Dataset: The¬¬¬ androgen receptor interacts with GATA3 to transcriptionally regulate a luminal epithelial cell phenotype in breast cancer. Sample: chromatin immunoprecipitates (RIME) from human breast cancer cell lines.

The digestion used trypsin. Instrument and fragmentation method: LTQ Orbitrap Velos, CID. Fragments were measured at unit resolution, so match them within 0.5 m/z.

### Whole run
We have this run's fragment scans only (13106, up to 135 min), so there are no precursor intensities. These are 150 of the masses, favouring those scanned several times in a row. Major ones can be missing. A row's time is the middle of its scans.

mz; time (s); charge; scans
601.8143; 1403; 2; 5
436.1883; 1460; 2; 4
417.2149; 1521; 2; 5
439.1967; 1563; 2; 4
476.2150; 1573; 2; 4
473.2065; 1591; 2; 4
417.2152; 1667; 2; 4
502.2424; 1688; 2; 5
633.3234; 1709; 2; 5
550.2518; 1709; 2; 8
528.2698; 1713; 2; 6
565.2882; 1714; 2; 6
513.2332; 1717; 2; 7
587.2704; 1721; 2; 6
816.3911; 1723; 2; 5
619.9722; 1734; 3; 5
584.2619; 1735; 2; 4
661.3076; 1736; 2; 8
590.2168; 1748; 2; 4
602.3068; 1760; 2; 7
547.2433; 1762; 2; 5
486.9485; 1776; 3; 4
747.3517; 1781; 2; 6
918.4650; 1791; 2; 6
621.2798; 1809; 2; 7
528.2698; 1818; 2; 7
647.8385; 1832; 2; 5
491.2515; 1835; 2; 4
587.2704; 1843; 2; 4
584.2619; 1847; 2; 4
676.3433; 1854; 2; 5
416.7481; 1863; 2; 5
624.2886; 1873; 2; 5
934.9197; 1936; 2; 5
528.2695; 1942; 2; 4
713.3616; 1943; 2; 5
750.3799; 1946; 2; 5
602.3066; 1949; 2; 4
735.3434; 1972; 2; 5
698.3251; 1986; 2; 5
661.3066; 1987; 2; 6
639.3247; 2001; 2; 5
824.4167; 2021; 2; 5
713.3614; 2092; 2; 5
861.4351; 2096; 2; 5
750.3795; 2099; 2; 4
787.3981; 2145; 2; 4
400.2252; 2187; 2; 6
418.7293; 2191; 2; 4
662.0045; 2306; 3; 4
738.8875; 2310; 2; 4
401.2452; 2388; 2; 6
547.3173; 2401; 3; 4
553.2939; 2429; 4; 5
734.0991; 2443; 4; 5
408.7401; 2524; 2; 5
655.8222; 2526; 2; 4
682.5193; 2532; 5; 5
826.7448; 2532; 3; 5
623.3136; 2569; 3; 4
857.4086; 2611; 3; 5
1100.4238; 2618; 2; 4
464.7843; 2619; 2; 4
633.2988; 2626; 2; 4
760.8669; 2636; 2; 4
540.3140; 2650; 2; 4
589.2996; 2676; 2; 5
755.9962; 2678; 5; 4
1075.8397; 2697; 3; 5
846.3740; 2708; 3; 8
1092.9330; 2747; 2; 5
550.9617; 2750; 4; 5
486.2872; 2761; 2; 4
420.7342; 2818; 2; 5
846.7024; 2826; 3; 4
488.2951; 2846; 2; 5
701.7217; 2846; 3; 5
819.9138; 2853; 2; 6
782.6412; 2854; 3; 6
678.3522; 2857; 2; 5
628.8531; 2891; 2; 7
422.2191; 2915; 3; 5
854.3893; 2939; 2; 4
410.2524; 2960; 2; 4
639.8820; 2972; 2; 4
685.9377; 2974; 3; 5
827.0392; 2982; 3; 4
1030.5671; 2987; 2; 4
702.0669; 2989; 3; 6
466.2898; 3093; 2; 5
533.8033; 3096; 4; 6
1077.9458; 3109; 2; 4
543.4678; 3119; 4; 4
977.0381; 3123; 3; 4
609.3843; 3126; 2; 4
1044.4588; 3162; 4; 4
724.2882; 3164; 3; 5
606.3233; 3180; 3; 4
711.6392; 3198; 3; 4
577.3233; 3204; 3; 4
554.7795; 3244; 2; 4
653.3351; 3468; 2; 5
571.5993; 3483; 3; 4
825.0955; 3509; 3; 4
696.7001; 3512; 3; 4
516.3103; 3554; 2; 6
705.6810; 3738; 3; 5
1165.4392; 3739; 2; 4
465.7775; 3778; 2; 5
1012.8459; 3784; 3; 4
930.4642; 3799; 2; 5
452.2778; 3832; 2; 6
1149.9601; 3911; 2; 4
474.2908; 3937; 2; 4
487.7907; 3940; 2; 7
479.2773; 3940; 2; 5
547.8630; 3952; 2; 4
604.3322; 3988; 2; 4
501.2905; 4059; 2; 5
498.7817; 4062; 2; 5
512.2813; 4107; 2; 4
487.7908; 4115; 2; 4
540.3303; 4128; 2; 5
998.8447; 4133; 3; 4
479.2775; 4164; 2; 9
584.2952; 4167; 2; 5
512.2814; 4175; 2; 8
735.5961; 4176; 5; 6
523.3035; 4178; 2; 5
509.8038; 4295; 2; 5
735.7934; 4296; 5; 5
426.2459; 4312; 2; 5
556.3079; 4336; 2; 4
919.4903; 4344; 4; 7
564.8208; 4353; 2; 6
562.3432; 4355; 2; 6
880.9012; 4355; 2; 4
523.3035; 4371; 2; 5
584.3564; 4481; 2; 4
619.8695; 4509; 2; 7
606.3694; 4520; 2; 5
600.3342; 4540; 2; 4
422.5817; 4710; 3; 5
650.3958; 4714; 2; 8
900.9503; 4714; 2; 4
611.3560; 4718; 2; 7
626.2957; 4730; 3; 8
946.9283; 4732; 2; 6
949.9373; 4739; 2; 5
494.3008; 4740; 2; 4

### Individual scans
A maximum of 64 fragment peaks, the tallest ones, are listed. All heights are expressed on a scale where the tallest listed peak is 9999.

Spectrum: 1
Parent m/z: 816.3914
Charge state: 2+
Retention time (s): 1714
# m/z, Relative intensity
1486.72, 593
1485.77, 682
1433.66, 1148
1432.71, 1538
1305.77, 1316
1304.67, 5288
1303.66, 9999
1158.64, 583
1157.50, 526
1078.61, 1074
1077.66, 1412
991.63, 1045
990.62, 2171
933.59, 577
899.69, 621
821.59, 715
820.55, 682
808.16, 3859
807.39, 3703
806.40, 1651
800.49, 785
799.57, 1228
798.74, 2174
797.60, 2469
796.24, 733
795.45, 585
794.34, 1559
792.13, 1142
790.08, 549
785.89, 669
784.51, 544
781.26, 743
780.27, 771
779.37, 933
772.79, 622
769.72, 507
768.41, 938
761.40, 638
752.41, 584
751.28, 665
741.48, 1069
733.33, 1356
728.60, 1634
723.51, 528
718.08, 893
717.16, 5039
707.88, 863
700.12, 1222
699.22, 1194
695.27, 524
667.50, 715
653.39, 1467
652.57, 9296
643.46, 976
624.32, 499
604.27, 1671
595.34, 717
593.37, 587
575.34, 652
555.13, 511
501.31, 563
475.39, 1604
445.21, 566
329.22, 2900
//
Assigned peaks:
y4	475.39
y5 +E	604.27
y6 +E	733.33
y7 +S	820.55
y8 +L	933.59
y9 +G	990.62
y10 +S	1077.66
y12 +PE	1303.66
y12 2+	652.57
y13 +E	1432.71
y13 2+	717.16
b3 +AQE	329.22
b5 +PE	555.13
b7 +SG	699.22
b11	1157.50
b14 +TQV	1485.77
y12-H2O 2+	643.46
y13-H2O 2+	707.88
b6-H2O	624.32
b8-H2O	794.34
precursor-H2O 2+	807.39
y9 M+1	991.63
y10 M+1	1078.61
y12 M+1	1304.67
y13 M+1	1433.66
b14 M+1	1486.72
Likeliest peptide: AQEPESGLSEETQVK, high, 99%
Protein: DNA-dependent protein kinase catalytic subunit (PRKDC, P78527)

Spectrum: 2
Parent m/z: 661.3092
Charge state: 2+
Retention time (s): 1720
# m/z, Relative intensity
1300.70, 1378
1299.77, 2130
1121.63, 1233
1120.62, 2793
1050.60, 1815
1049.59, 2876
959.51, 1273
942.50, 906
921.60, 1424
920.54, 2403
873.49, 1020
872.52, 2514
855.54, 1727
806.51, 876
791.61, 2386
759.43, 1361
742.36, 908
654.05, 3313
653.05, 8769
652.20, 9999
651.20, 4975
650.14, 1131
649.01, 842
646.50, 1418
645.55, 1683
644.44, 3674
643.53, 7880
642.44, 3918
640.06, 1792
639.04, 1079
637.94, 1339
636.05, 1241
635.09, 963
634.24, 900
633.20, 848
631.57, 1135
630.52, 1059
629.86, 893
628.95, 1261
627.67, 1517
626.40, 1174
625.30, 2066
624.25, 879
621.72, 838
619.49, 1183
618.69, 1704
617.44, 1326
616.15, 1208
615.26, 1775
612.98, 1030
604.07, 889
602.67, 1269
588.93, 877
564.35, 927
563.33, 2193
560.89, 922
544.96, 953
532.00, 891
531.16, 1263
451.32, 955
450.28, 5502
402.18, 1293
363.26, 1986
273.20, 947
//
Assigned peaks:
y3 +SEK	363.26
y4 +S	450.28
y5 +L	563.33
y7 +EV	791.61
y8 +E	920.54
y9 +E	1049.59
y10 +A	1120.62
y10 2+	560.89
b3 +NSA	273.20
b4 +E	402.18
b5 +E	531.16
b7 +EV	759.43
b8 +L	872.52
b9 +S	959.51
b7-NH3	742.36
b8-NH3	855.54
b9-NH3	942.50
precursor-H2O 2+	652.20
y4 M+1	451.32
y5 M+1	564.35
b8 M+1	873.49
y8 M+1	921.60
y9 M+1	1050.60
y10 M+1	1121.63
Likeliest peptide: NSAEEEVLSSEK, high, 99%
Protein: PHD finger protein 14 (PHF14, O94880)

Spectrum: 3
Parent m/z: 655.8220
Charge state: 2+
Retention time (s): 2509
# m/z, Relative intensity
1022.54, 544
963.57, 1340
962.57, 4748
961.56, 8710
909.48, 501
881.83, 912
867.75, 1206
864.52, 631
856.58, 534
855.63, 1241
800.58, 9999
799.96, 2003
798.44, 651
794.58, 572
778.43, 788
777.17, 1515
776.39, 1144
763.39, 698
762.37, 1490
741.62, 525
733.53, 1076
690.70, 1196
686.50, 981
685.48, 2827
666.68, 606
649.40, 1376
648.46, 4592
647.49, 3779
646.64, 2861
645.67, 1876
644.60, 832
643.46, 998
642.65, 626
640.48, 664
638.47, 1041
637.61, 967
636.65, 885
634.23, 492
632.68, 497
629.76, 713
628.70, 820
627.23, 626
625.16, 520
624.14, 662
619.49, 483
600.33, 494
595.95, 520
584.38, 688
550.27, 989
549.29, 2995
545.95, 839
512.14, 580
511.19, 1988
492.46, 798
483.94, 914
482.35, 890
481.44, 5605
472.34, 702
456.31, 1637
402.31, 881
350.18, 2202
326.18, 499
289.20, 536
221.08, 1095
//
Assigned peaks:
y2 +NR	289.20
y3 +I	402.31
y4 +F	549.29
y5 +V	648.46
y7 +SE	864.52
y8 +P	961.56
y8 2+	481.44
y9 2+ +E	545.95
b2 +YG	221.08
b3 +E	350.18
b7	762.37
b8 +F	909.48
b9 +I	1022.54
y8-H2O 2+	472.34
y4 M+1	550.27
y5 M+1	649.40
b7 M+1	763.39
y8 M+1	962.57
Likeliest peptide: YGEPSEVFINR, high, 99%
Protein: Paraspeckle component 1 (PSPC1, Q8WXF1)

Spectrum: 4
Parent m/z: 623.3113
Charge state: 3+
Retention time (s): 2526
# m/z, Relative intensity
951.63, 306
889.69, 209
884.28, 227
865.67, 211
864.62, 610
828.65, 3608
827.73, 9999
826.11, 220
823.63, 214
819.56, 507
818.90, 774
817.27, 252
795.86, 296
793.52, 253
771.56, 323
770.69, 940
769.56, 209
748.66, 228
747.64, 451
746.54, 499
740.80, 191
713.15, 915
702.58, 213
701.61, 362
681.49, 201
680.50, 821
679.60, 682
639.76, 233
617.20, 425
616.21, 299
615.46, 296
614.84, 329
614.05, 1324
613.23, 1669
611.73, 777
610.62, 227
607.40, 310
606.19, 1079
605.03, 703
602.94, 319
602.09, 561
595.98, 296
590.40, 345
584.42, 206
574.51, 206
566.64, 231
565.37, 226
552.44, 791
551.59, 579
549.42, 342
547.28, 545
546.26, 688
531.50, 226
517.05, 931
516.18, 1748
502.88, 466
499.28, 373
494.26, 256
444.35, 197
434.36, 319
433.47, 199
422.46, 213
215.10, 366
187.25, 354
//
Assigned peaks:
y7	864.62
y12 2+	770.69
y13 2+ +N	827.73
b2 +TL	215.10
y11 2+ or b11 2+	713.15
y7 M+1	865.67
Likeliest peptide: TLNDM[Oxidation]RQEYEQLIAK, high, 99%
Protein: Keratin, type I cytoskeletal 9 (KRT9, P35527) (or a close relative), a common contaminant

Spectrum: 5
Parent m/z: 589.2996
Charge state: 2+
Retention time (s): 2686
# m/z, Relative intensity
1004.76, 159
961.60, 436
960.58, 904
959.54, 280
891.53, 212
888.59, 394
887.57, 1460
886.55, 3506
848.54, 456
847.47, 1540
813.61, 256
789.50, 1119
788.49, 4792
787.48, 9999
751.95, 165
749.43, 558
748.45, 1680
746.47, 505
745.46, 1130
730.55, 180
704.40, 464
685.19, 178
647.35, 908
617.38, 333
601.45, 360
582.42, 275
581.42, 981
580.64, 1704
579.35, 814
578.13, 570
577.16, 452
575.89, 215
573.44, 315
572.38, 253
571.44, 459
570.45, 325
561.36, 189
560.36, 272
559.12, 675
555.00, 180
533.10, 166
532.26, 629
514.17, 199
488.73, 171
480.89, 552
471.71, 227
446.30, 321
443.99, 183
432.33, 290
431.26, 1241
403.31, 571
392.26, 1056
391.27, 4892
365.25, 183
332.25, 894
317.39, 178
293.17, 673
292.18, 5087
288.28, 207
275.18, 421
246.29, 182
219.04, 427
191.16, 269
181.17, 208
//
Assigned peaks:
y3 +SMK	365.25
y7	787.48
y8 +V	886.55
b2 +YQ	292.18
b3 +V	391.27
b5 +PL	601.45
b7 +PD	813.61
b2-NH3	275.18
a5	573.44
precursor-H2O 2+	580.64
b3 M+1	392.26
y7 M+1	788.49
y8 M+1	887.57
Likeliest peptide: YQVPLPDSMK, high, 99%
Protein: Trans-acting T-cell-specific transcription factor GATA-3 (GATA3, P23771)

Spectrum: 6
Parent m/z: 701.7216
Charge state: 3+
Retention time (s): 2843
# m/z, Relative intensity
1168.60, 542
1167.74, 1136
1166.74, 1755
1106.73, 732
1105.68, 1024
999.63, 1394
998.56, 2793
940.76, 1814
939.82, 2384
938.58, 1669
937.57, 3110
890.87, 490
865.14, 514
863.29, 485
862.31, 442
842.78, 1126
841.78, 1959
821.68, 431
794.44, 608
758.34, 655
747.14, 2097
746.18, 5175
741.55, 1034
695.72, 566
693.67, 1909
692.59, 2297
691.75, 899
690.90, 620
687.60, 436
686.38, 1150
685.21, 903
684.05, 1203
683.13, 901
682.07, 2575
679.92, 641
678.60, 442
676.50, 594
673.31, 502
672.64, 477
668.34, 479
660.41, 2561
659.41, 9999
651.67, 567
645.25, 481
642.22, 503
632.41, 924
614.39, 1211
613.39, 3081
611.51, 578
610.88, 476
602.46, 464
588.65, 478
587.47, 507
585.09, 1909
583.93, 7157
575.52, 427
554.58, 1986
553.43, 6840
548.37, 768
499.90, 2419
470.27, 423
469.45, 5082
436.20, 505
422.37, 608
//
Assigned peaks:
y5	613.39
y6 +Q	741.55
y8 +PV	937.57
y8 2+	469.45
y10 +PA	1105.68
y10 2+	553.43
y16 2+	841.78
y18 2+ +PV	939.82
b5	422.37
b11	998.56
b11 2+	499.90
b12 2+ +P	548.37
b13 +A	1166.74
b13 2+	583.93
b14 2+ +P	632.41
b15 2+ +V	682.07
b16 2+ +Q	746.18
b17 2+ +P	794.44
y19 3+ or b8-H2O	659.41
y5 M+1	614.39
y8 M+1	938.58
b11 M+1	999.63
y10 M+1	1106.73
b13 M+1	1167.74
Likeliest peptide: AGPPVPASHIAPAPVQPPMIR, high, 99%
Protein: AT-rich interactive domain-containing protein 1A (ARID1A, O14497)

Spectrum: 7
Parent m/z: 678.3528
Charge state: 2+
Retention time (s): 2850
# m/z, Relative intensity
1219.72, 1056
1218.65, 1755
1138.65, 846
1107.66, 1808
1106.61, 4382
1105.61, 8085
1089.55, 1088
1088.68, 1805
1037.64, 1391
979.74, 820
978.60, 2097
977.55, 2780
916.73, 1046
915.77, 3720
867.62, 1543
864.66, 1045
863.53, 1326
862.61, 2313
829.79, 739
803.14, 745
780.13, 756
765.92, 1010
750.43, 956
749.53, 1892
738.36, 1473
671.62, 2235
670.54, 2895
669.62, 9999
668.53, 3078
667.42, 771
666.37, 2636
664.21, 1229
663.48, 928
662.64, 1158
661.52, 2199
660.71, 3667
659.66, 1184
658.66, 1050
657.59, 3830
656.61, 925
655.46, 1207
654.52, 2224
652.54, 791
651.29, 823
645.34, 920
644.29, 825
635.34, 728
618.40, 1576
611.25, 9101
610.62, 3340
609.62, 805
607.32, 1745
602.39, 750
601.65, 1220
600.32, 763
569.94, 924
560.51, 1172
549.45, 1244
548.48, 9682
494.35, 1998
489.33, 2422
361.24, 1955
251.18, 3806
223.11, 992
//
Assigned peaks:
y5	489.33
y6 +E	618.40
y7 +M	749.53
y8 +L	862.61
y9 +D	977.55
y10 +Q	1105.61
y11 +L	1218.65
b2 +HL	251.18
b4 +QD	494.35
b5 +L	607.32
b6 +M	738.36
b9 +EGL	1037.64
b10 +T	1138.65
b10 2+	569.94
y6-H2O	600.32
b3-H2O	361.24
a2	223.11
precursor-H2O 2+	669.62
y7 M+1	750.43
y8 M+1	863.53
y9 M+1	978.60
y10 M+1	1106.61
y11 M+1	1219.72
Likeliest peptide: HLQDLMEGLTAK, high, 99%
Protein: DNA topoisomerase 1 (TOP1, P11387)

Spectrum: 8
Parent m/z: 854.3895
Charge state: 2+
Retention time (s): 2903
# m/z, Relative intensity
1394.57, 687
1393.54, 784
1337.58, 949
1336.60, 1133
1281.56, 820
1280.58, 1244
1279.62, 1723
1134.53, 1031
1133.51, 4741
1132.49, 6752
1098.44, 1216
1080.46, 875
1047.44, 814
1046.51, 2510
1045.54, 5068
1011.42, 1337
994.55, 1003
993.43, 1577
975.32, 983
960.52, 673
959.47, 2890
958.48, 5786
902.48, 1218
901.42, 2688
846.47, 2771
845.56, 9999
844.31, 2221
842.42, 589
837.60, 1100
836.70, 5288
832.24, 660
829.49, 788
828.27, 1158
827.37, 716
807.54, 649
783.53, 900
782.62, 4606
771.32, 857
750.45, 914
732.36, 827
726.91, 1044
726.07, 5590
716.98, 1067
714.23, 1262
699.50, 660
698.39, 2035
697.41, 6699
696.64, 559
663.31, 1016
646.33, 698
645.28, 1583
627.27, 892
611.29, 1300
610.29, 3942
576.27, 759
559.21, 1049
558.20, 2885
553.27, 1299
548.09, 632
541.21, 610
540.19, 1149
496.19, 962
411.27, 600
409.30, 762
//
Assigned peaks:
y3 +FSR	409.30
y4 +S	496.19
y5 +G	553.27
y6 +G	610.29
y7 +S	697.41
y8 +F	844.31
y9 +G	901.42
y10 +G	958.48
y11 +S	1045.54
y12 +S	1132.49
y13 +F	1279.62
y14 +G	1336.60
y15 +G	1393.54
y16 2+ +G	726.07
y17 2+ +L	782.62
b7	576.27
b8 +S	663.31
b9 +S	750.45
b10 +G	807.54
b12 +GF	1011.42
b13 +S	1098.44
y8-NH3	827.37
y16-H2O 2+	716.98
b6-H2O	411.27
b8-H2O	645.28
b9-H2O	732.36
b12-H2O	993.43
b13-H2O	1080.46
precursor-H2O 2+	845.56
y6 M+1	611.29
b8-H2O M+1	646.33
y7 M+1	698.39
y9 M+1	902.48
y10 M+1	959.47
b12-H2O M+1	994.55
y11 M+1	1046.51
y12 M+1	1133.51
y13 M+1	1280.58
y14 M+1	1337.58
y15 M+1	1394.57
Likeliest peptide: GSLGGGFSSGGFSGGSFSR, high, 99%
Protein: Keratin, type I cytoskeletal 10 (KRT10, P13645) (or a close relative), a common contaminant

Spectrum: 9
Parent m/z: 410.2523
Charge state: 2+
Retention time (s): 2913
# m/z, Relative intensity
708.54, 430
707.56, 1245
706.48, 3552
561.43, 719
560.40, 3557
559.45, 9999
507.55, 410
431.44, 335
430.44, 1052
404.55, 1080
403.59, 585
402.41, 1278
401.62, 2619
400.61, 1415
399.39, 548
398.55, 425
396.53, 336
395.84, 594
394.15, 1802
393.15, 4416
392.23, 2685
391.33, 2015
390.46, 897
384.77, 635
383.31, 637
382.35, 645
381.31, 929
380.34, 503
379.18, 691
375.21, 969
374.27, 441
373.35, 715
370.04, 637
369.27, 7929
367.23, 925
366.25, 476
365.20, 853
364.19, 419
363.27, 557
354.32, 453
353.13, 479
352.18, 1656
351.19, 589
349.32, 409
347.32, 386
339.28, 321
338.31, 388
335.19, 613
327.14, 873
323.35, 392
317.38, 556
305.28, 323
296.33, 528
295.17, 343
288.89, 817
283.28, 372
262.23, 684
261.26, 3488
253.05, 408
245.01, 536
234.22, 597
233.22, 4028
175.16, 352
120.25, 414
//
Assigned peaks:
y3 +GLK	317.38
y4 +L	430.44
y5 +E	559.45
y6 +F	706.48
b2 +IF	261.26
b3 +E	390.46
a2	233.22
precursor-H2O 2+	401.62
imm. F	120.25
y4 M+1	431.44
y6 M+1	707.56
Likeliest peptide: IFELGLK, fairly high, 90%
Protein: Cleavage stimulation factor subunit 3 (CSTF3, Q12996)

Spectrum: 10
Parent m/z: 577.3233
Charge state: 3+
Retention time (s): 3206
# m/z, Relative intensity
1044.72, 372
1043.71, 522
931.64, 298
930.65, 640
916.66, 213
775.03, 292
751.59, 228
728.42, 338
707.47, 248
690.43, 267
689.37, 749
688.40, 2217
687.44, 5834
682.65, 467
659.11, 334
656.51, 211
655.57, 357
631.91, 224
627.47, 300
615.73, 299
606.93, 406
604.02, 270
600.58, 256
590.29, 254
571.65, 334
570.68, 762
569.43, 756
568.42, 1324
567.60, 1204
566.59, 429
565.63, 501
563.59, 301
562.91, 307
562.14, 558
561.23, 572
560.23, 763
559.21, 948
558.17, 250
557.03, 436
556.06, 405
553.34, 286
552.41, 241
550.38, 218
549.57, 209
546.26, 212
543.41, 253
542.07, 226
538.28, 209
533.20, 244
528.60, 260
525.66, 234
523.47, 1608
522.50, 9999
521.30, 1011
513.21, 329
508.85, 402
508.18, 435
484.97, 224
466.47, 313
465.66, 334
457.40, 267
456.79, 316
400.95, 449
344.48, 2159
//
Assigned peaks:
y6	590.29
y7 +P	687.44
y7 2+	344.48
b5	567.60
b8 +ISY	930.65
b9 +L	1043.71
b9 2+	522.50
b8 M+1	931.64
b9 M+1	1044.72
Likeliest peptide: KPELVISYLPPGMASK, fairly high, 90%
Protein: General transcription factor II-I (GTF2I, P78347)

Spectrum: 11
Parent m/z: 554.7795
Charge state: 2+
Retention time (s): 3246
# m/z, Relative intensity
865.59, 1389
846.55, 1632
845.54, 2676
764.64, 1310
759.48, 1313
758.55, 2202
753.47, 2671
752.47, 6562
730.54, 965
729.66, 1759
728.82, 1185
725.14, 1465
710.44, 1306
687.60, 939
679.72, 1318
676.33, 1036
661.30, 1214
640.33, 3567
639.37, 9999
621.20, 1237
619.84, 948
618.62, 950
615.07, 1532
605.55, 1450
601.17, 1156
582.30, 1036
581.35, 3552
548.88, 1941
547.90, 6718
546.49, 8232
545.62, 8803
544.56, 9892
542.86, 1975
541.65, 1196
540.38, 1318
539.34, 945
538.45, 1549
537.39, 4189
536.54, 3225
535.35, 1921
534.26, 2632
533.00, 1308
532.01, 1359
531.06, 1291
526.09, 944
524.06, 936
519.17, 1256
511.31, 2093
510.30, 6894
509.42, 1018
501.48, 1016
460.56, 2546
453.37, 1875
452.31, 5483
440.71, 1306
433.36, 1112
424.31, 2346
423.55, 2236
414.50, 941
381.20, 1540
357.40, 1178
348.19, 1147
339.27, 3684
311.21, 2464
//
Assigned peaks:
y3 +FSK	381.20
y4 +E	510.30
y5 +E	639.37
y6 +L	752.47
y7 +I	865.59
b3 +ENI	357.40
b3-H2O	339.27
b4-H2O	452.31
b5-H2O	581.35
b6-H2O	710.44
b4-H2O M+1	453.37
y4 M+1	511.31
y5 M+1	640.33
y6 M+1	753.47
Likeliest peptide: ENILEEFSK, high, 99%
Protein: Heterogeneous nuclear ribonucleoprotein R (HNRNPR, O43390)

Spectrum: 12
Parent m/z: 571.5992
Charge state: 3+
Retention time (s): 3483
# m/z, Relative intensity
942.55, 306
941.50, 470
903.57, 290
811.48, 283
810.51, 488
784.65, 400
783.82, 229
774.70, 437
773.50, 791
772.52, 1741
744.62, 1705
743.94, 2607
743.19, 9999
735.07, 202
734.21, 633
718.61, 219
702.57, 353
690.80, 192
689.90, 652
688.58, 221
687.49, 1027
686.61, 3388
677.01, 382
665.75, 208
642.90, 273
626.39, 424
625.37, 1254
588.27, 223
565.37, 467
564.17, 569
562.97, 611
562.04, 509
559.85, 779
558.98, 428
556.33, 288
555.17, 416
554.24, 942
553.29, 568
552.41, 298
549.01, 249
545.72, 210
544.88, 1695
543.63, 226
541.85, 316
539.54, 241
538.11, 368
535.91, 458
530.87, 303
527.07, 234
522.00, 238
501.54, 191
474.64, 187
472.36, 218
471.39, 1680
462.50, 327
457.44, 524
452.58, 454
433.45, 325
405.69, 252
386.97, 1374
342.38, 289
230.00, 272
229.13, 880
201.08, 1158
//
Assigned peaks:
y5	625.37
y6 +F	772.52
y6 2+	386.97
y7 +M	903.57
y10 2+ +HDE	642.90
y11 2+ +S	686.61
y12 2+ +I	743.19
b2 +DL	229.13
b3 +I	342.38
b7	810.51
b8 +M	941.50
b8 2+	471.39
b9 2+ +F	544.88
a2	201.08
y5 M+1	626.39
y6 M+1	773.50
b7 M+1	811.48
b8 M+1	942.55
Likeliest peptide: DLISHDEMFSDIYK, high, 99%
Protein: Translationally-controlled tumor protein (TPT1, P13693)

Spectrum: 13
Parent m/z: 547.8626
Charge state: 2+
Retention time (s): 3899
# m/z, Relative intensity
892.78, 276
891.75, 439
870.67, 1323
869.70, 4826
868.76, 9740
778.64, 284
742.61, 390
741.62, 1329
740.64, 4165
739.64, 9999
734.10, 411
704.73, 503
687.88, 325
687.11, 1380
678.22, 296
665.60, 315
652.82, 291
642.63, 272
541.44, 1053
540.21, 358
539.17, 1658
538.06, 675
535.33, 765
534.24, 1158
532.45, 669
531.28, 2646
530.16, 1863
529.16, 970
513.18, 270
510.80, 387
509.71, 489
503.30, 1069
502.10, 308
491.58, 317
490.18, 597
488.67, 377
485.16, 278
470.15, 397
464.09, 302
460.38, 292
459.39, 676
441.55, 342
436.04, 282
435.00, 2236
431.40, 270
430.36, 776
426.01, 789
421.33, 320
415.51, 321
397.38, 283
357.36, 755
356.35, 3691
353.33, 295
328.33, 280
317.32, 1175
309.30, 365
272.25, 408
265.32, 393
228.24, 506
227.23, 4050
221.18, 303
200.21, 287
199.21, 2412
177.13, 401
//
Assigned peaks:
y3 +LGK	317.32
y4 +L	430.36
y6 +VL	642.63
y7 +P	739.64
y8 +E	868.76
y8 2+	435.00
b2 +LL	227.23
b3 +E	356.35
b6 +PVL	665.60
b7 +L	778.64
b8 +L	891.75
a2	199.21
a3	328.33
precursor-H2O 2+	539.17
b3 M+1	357.36
y4 M+1	431.40
y7 M+1	740.64
y8 M+1	869.70
b8 M+1	892.78
Likeliest peptide: LLEPVLLLGK, high, 99%
Protein: Small ribosomal subunit protein uS9 (RPS16, P62249)

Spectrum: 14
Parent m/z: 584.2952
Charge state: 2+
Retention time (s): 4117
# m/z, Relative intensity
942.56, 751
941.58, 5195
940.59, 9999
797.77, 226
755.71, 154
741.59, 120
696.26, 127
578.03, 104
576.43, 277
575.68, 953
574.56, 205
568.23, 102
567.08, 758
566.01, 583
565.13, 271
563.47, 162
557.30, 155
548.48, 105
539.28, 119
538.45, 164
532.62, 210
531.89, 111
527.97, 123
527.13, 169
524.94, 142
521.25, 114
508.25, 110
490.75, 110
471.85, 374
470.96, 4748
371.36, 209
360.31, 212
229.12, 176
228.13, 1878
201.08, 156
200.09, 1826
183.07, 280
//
Assigned peaks:
y7	940.59
y7 2+	470.96
b2 +NL	228.13
a2	200.09
y7 M+1	941.58
Likeliest peptide: NLPFDFTWK, fairly high, 90%
Protein: Heterogeneous nuclear ribonucleoprotein M (HNRNPM, P52272)

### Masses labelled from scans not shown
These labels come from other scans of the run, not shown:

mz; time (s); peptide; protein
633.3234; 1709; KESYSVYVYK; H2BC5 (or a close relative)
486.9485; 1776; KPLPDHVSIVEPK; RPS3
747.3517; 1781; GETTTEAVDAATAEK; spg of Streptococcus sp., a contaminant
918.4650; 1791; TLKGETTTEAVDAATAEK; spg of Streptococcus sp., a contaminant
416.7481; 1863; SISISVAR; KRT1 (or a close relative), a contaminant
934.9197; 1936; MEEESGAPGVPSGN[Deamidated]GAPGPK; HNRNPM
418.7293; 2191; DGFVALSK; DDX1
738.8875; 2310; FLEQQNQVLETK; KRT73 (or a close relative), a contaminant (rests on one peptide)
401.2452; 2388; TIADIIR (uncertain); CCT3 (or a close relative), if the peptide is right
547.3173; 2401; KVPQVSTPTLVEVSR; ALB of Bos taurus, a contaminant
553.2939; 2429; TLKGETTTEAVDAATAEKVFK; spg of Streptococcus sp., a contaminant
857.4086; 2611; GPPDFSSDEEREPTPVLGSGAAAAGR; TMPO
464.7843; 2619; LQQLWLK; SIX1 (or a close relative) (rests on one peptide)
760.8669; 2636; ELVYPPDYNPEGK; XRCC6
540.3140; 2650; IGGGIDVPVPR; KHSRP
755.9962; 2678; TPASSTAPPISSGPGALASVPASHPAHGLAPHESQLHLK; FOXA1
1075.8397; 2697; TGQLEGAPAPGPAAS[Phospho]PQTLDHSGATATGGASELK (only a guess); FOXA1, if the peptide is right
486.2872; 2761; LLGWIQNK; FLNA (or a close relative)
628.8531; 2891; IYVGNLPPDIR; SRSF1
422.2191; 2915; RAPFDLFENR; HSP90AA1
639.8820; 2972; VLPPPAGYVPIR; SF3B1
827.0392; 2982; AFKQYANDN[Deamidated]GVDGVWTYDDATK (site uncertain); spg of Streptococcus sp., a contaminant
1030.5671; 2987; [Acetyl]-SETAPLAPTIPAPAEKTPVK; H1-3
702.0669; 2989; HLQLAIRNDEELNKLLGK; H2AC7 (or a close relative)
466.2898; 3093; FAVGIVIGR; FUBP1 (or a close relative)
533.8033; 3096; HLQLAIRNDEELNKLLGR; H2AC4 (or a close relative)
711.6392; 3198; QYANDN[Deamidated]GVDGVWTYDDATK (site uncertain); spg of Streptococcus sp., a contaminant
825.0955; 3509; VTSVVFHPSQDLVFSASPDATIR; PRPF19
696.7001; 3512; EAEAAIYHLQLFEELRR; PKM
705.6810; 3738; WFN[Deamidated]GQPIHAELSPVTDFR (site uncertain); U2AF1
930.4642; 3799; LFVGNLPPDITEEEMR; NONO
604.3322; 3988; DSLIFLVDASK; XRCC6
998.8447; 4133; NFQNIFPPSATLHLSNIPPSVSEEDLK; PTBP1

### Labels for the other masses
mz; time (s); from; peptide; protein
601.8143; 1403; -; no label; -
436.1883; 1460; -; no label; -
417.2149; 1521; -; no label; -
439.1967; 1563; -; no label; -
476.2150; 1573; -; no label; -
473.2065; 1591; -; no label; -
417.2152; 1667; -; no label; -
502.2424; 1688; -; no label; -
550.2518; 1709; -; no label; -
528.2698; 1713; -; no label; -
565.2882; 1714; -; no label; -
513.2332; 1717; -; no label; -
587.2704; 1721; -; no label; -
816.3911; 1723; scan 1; AQEPESGLSEETQVK; PRKDC
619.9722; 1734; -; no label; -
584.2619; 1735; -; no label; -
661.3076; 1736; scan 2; NSAEEEVLSSEK; PHF14
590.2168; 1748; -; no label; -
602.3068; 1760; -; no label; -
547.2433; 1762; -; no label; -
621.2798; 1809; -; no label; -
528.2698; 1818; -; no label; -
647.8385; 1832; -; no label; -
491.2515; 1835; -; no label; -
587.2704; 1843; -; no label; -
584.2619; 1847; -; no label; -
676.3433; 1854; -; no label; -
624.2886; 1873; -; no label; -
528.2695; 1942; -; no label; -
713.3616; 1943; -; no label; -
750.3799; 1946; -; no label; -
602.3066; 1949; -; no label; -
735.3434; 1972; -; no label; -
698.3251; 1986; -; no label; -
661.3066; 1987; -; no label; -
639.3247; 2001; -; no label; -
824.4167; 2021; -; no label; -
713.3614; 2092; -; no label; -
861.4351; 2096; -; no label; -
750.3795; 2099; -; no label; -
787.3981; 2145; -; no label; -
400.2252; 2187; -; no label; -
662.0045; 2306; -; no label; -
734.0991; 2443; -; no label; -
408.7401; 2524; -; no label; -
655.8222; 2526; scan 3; YGEPSEVFINR; PSPC1
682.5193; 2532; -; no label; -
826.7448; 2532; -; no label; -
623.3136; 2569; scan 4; TLNDM[Oxidation]RQEYEQLIAK; KRT9 (or a close relative), a contaminant
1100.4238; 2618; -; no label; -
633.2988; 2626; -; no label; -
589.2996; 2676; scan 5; YQVPLPDSMK; GATA3
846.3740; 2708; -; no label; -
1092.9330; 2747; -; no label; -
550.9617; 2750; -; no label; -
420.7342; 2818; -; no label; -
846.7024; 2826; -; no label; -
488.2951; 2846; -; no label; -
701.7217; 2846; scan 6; AGPPVPASHIAPAPVQPPMIR; ARID1A
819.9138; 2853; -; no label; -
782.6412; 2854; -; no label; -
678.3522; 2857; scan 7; HLQDLMEGLTAK; TOP1
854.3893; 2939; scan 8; GSLGGGFSSGGFSGGSFSR; KRT10 (or a close relative), a contaminant
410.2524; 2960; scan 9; IFELGLK; CSTF3
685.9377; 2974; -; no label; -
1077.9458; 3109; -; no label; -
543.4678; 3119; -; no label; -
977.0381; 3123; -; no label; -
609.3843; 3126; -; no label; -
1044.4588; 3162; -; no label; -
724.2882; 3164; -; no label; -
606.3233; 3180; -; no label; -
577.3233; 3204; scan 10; KPELVISYLPPGMASK; GTF2I
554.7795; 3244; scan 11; ENILEEFSK; HNRNPR
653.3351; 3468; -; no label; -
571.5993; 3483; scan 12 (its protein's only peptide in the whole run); DLISHDEMFSDIYK; TPT1 (rests on one peptide)
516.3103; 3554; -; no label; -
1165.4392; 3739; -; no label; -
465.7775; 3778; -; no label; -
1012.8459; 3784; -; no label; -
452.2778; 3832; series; likely a PEG-type polymer or detergent, in a series with steps of C2H4O; -
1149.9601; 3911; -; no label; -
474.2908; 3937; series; likely a PEG-type polymer or detergent, in a series with steps of C2H4O; -
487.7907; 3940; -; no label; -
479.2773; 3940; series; likely a PEG-type polymer or detergent, in a series with steps of C2H4O; -
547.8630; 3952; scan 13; LLEPVLLLGK; RPS16
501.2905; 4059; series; likely a PEG-type polymer or detergent, in a series with steps of C2H4O; -
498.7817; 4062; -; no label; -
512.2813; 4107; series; likely a PEG-type polymer or detergent, in a series with steps of C2H4O; -
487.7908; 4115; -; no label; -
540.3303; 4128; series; likely a PEG-type polymer or detergent, in a series with steps of C2H4O; -
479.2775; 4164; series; likely a PEG-type polymer or detergent, in a series with steps of C2H4O; -
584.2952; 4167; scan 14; NLPFDFTWK; HNRNPM
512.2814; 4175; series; likely a PEG-type polymer or detergent, in a series with steps of C2H4O; -
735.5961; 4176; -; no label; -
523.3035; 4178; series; likely a PEG-type polymer or detergent, in a series with steps of C2H4O; -
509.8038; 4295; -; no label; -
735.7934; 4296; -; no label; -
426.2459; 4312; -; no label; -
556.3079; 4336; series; likely a PEG-type polymer or detergent, in a series with steps of C2H4O; -
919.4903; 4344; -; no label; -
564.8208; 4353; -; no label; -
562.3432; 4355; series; likely a PEG-type polymer or detergent, in a series with steps of C2H4O; -
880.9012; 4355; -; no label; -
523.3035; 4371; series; likely a PEG-type polymer or detergent, in a series with steps of C2H4O; -
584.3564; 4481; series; likely a PEG-type polymer or detergent, in a series with steps of C2H4O; -
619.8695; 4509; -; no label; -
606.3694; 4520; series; likely a PEG-type polymer or detergent, in a series with steps of C2H4O; -
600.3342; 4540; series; likely a PEG-type polymer or detergent, in a series with steps of C2H4O; -
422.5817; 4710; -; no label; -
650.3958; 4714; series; likely a PEG-type polymer or detergent, in a series with steps of C2H4O; -
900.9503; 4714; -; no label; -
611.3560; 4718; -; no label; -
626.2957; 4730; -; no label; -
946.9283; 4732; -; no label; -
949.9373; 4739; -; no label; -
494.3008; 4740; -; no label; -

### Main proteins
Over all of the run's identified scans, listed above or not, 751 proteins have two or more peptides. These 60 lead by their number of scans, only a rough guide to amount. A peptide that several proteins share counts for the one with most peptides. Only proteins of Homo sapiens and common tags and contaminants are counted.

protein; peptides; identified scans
Immunoglobulin G-binding protein G (spg, P06654, Streptococcus sp.), a common contaminant; 31; 153
Keratin, type II cytoskeletal 1 (KRT1, P04264), a common contaminant; 33; 67
DNA-dependent protein kinase catalytic subunit (PRKDC, P78527); 45; 66
Fatty acid synthase (FASN, P49327); 47; 62
X-ray repair cross-complementing protein 6 (XRCC6, P12956); 28; 58
Nuclear mitotic apparatus protein 1 (NUMA1, Q14980); 35; 57
Heterogeneous nuclear ribonucleoprotein M (HNRNPM, P52272); 25; 57
Keratin, type I cytoskeletal 9 (KRT9, P35527), a common contaminant; 22; 55
Poly [ADP-ribose] polymerase 1 (PARP1, P09874); 33; 53
Filamin-A (FLNA, P21333); 37; 49
Chromodomain-helicase-DNA-binding protein 4 (CHD4, Q14839); 34; 48
X-ray repair cross-complementing protein 5 (XRCC5, P13010); 26; 48
AT-rich interactive domain-containing protein 1A (ARID1A, O14497); 33; 46
Clathrin heavy chain 1 (CLTC, Q00610); 33; 46
Heterogeneous nuclear ribonucleoproteins A2/B1 (HNRNPA2B1, P22626); 21; 45
Keratin, type I cytoskeletal 10 (KRT10, P13645), a common contaminant; 24; 44
ATP-dependent RNA helicase A (DHX9, Q08211); 27; 42
Transcription intermediary factor 1-beta (TRIM28, Q13263); 20; 42
Histone H2A type 1-B/E (H2AC4, P04908) (or a close relative); 17; 40
Histone H2B type 1-D (H2BC5, P58876) (or a close relative); 9; 39
Histone-lysine N-methyltransferase 2C (KMT2C, Q8NEZ4); 30; 38
Heterogeneous nuclear ribonucleoprotein U (HNRNPU, Q00839); 19; 38
Prelamin-A/C (LMNA, P02545); 24; 36
Heat shock cognate 71 kDa protein (HSPA8, P11142); 22; 35
Non-POU domain-containing octamer-binding protein (NONO, Q15233); 18; 35
Histone H4 (H4C1, P62805); 13; 34
Lysine-specific histone demethylase 1A (KDM1A, O60341); 19; 33
Albumin (ALB, P02769, Bos taurus), a common contaminant; 16; 33
Hepatocyte nuclear factor 3-alpha (FOXA1, P55317); 10; 33
Heterogeneous nuclear ribonucleoprotein K (HNRNPK, P61978); 18; 32
Metastasis-associated protein MTA2 (MTA2, O94776); 17; 32
Keratin, type II cytoskeletal 2 epidermal (KRT2, P35908), a common contaminant; 16; 32
Myosin-9 (MYH9, P35579); 24; 31
Probable ATP-dependent RNA helicase DDX17 (DDX17, Q92841); 23; 31
Heat shock protein HSP 90-alpha (HSP90AA1, P07900); 17; 31
Probable ATP-dependent RNA helicase DDX5 (DDX5, P17844); 17; 31
Keratin, type I cytoskeletal 19 (KRT19, P08727); 22; 30
Zinc finger transcription factor Trps1 (TRPS1, Q9UHF7); 20; 30
SWI/SNF complex subunit SMARCC1 (SMARCC1, Q92922); 19; 30
SWI/SNF-related matrix-associated actin-dependent regulator of chromatin subfamily A member 4 (SMARCA4, P51532); 23; 29
General transcription factor II-I (GTF2I, P78347); 21; 29
Heterogeneous nuclear ribonucleoprotein A3 (HNRNPA3, P51991); 17; 29
Elongation factor 1-alpha 1 (EEF1A1, P68104) (or a close relative); 14; 29
Elongation factor 2 (EEF2, P13639); 16; 28
Polypyrimidine tract-binding protein 1 (PTBP1, P26599); 15; 28
Actin, cytoplasmic 2 (ACTG1, P63261) (or a close relative); 14; 28
Lamina-associated polypeptide 2, isoform alpha (TMPO, P42166); 17; 27
Far upstream element-binding protein 2 (KHSRP, Q92945); 16; 27
U5 small nuclear ribonucleoprotein 200 kDa helicase (SNRNP200, O75643); 23; 26
SWI/SNF-related matrix-associated actin-dependent regulator of chromatin subfamily A member 5 (SMARCA5, O60264); 18; 26
Tubulin beta chain (TUBB, P07437); 16; 26
DNA replication licensing factor MCM7 (MCM7, P33993); 19; 25
Keratin, type II cytoskeletal 8 (KRT8, P05787); 18; 25
Matrin-3 (MATR3, P43243); 16; 24
Heterogeneous nuclear ribonucleoprotein R (HNRNPR, O43390); 15; 24
Splicing factor, proline- and glutamine-rich (SFPQ, P23246); 15; 24
Heterogeneous nuclear ribonucleoproteins C1/C2 (HNRNPC, P07910); 13; 24
Small ribosomal subunit protein uS3 (RPS3, P23396); 14; 23
Heterogeneous nuclear ribonucleoprotein A1 (HNRNPA1, P09651); 13; 23
Nucleolin (NCL, P19338); 14; 22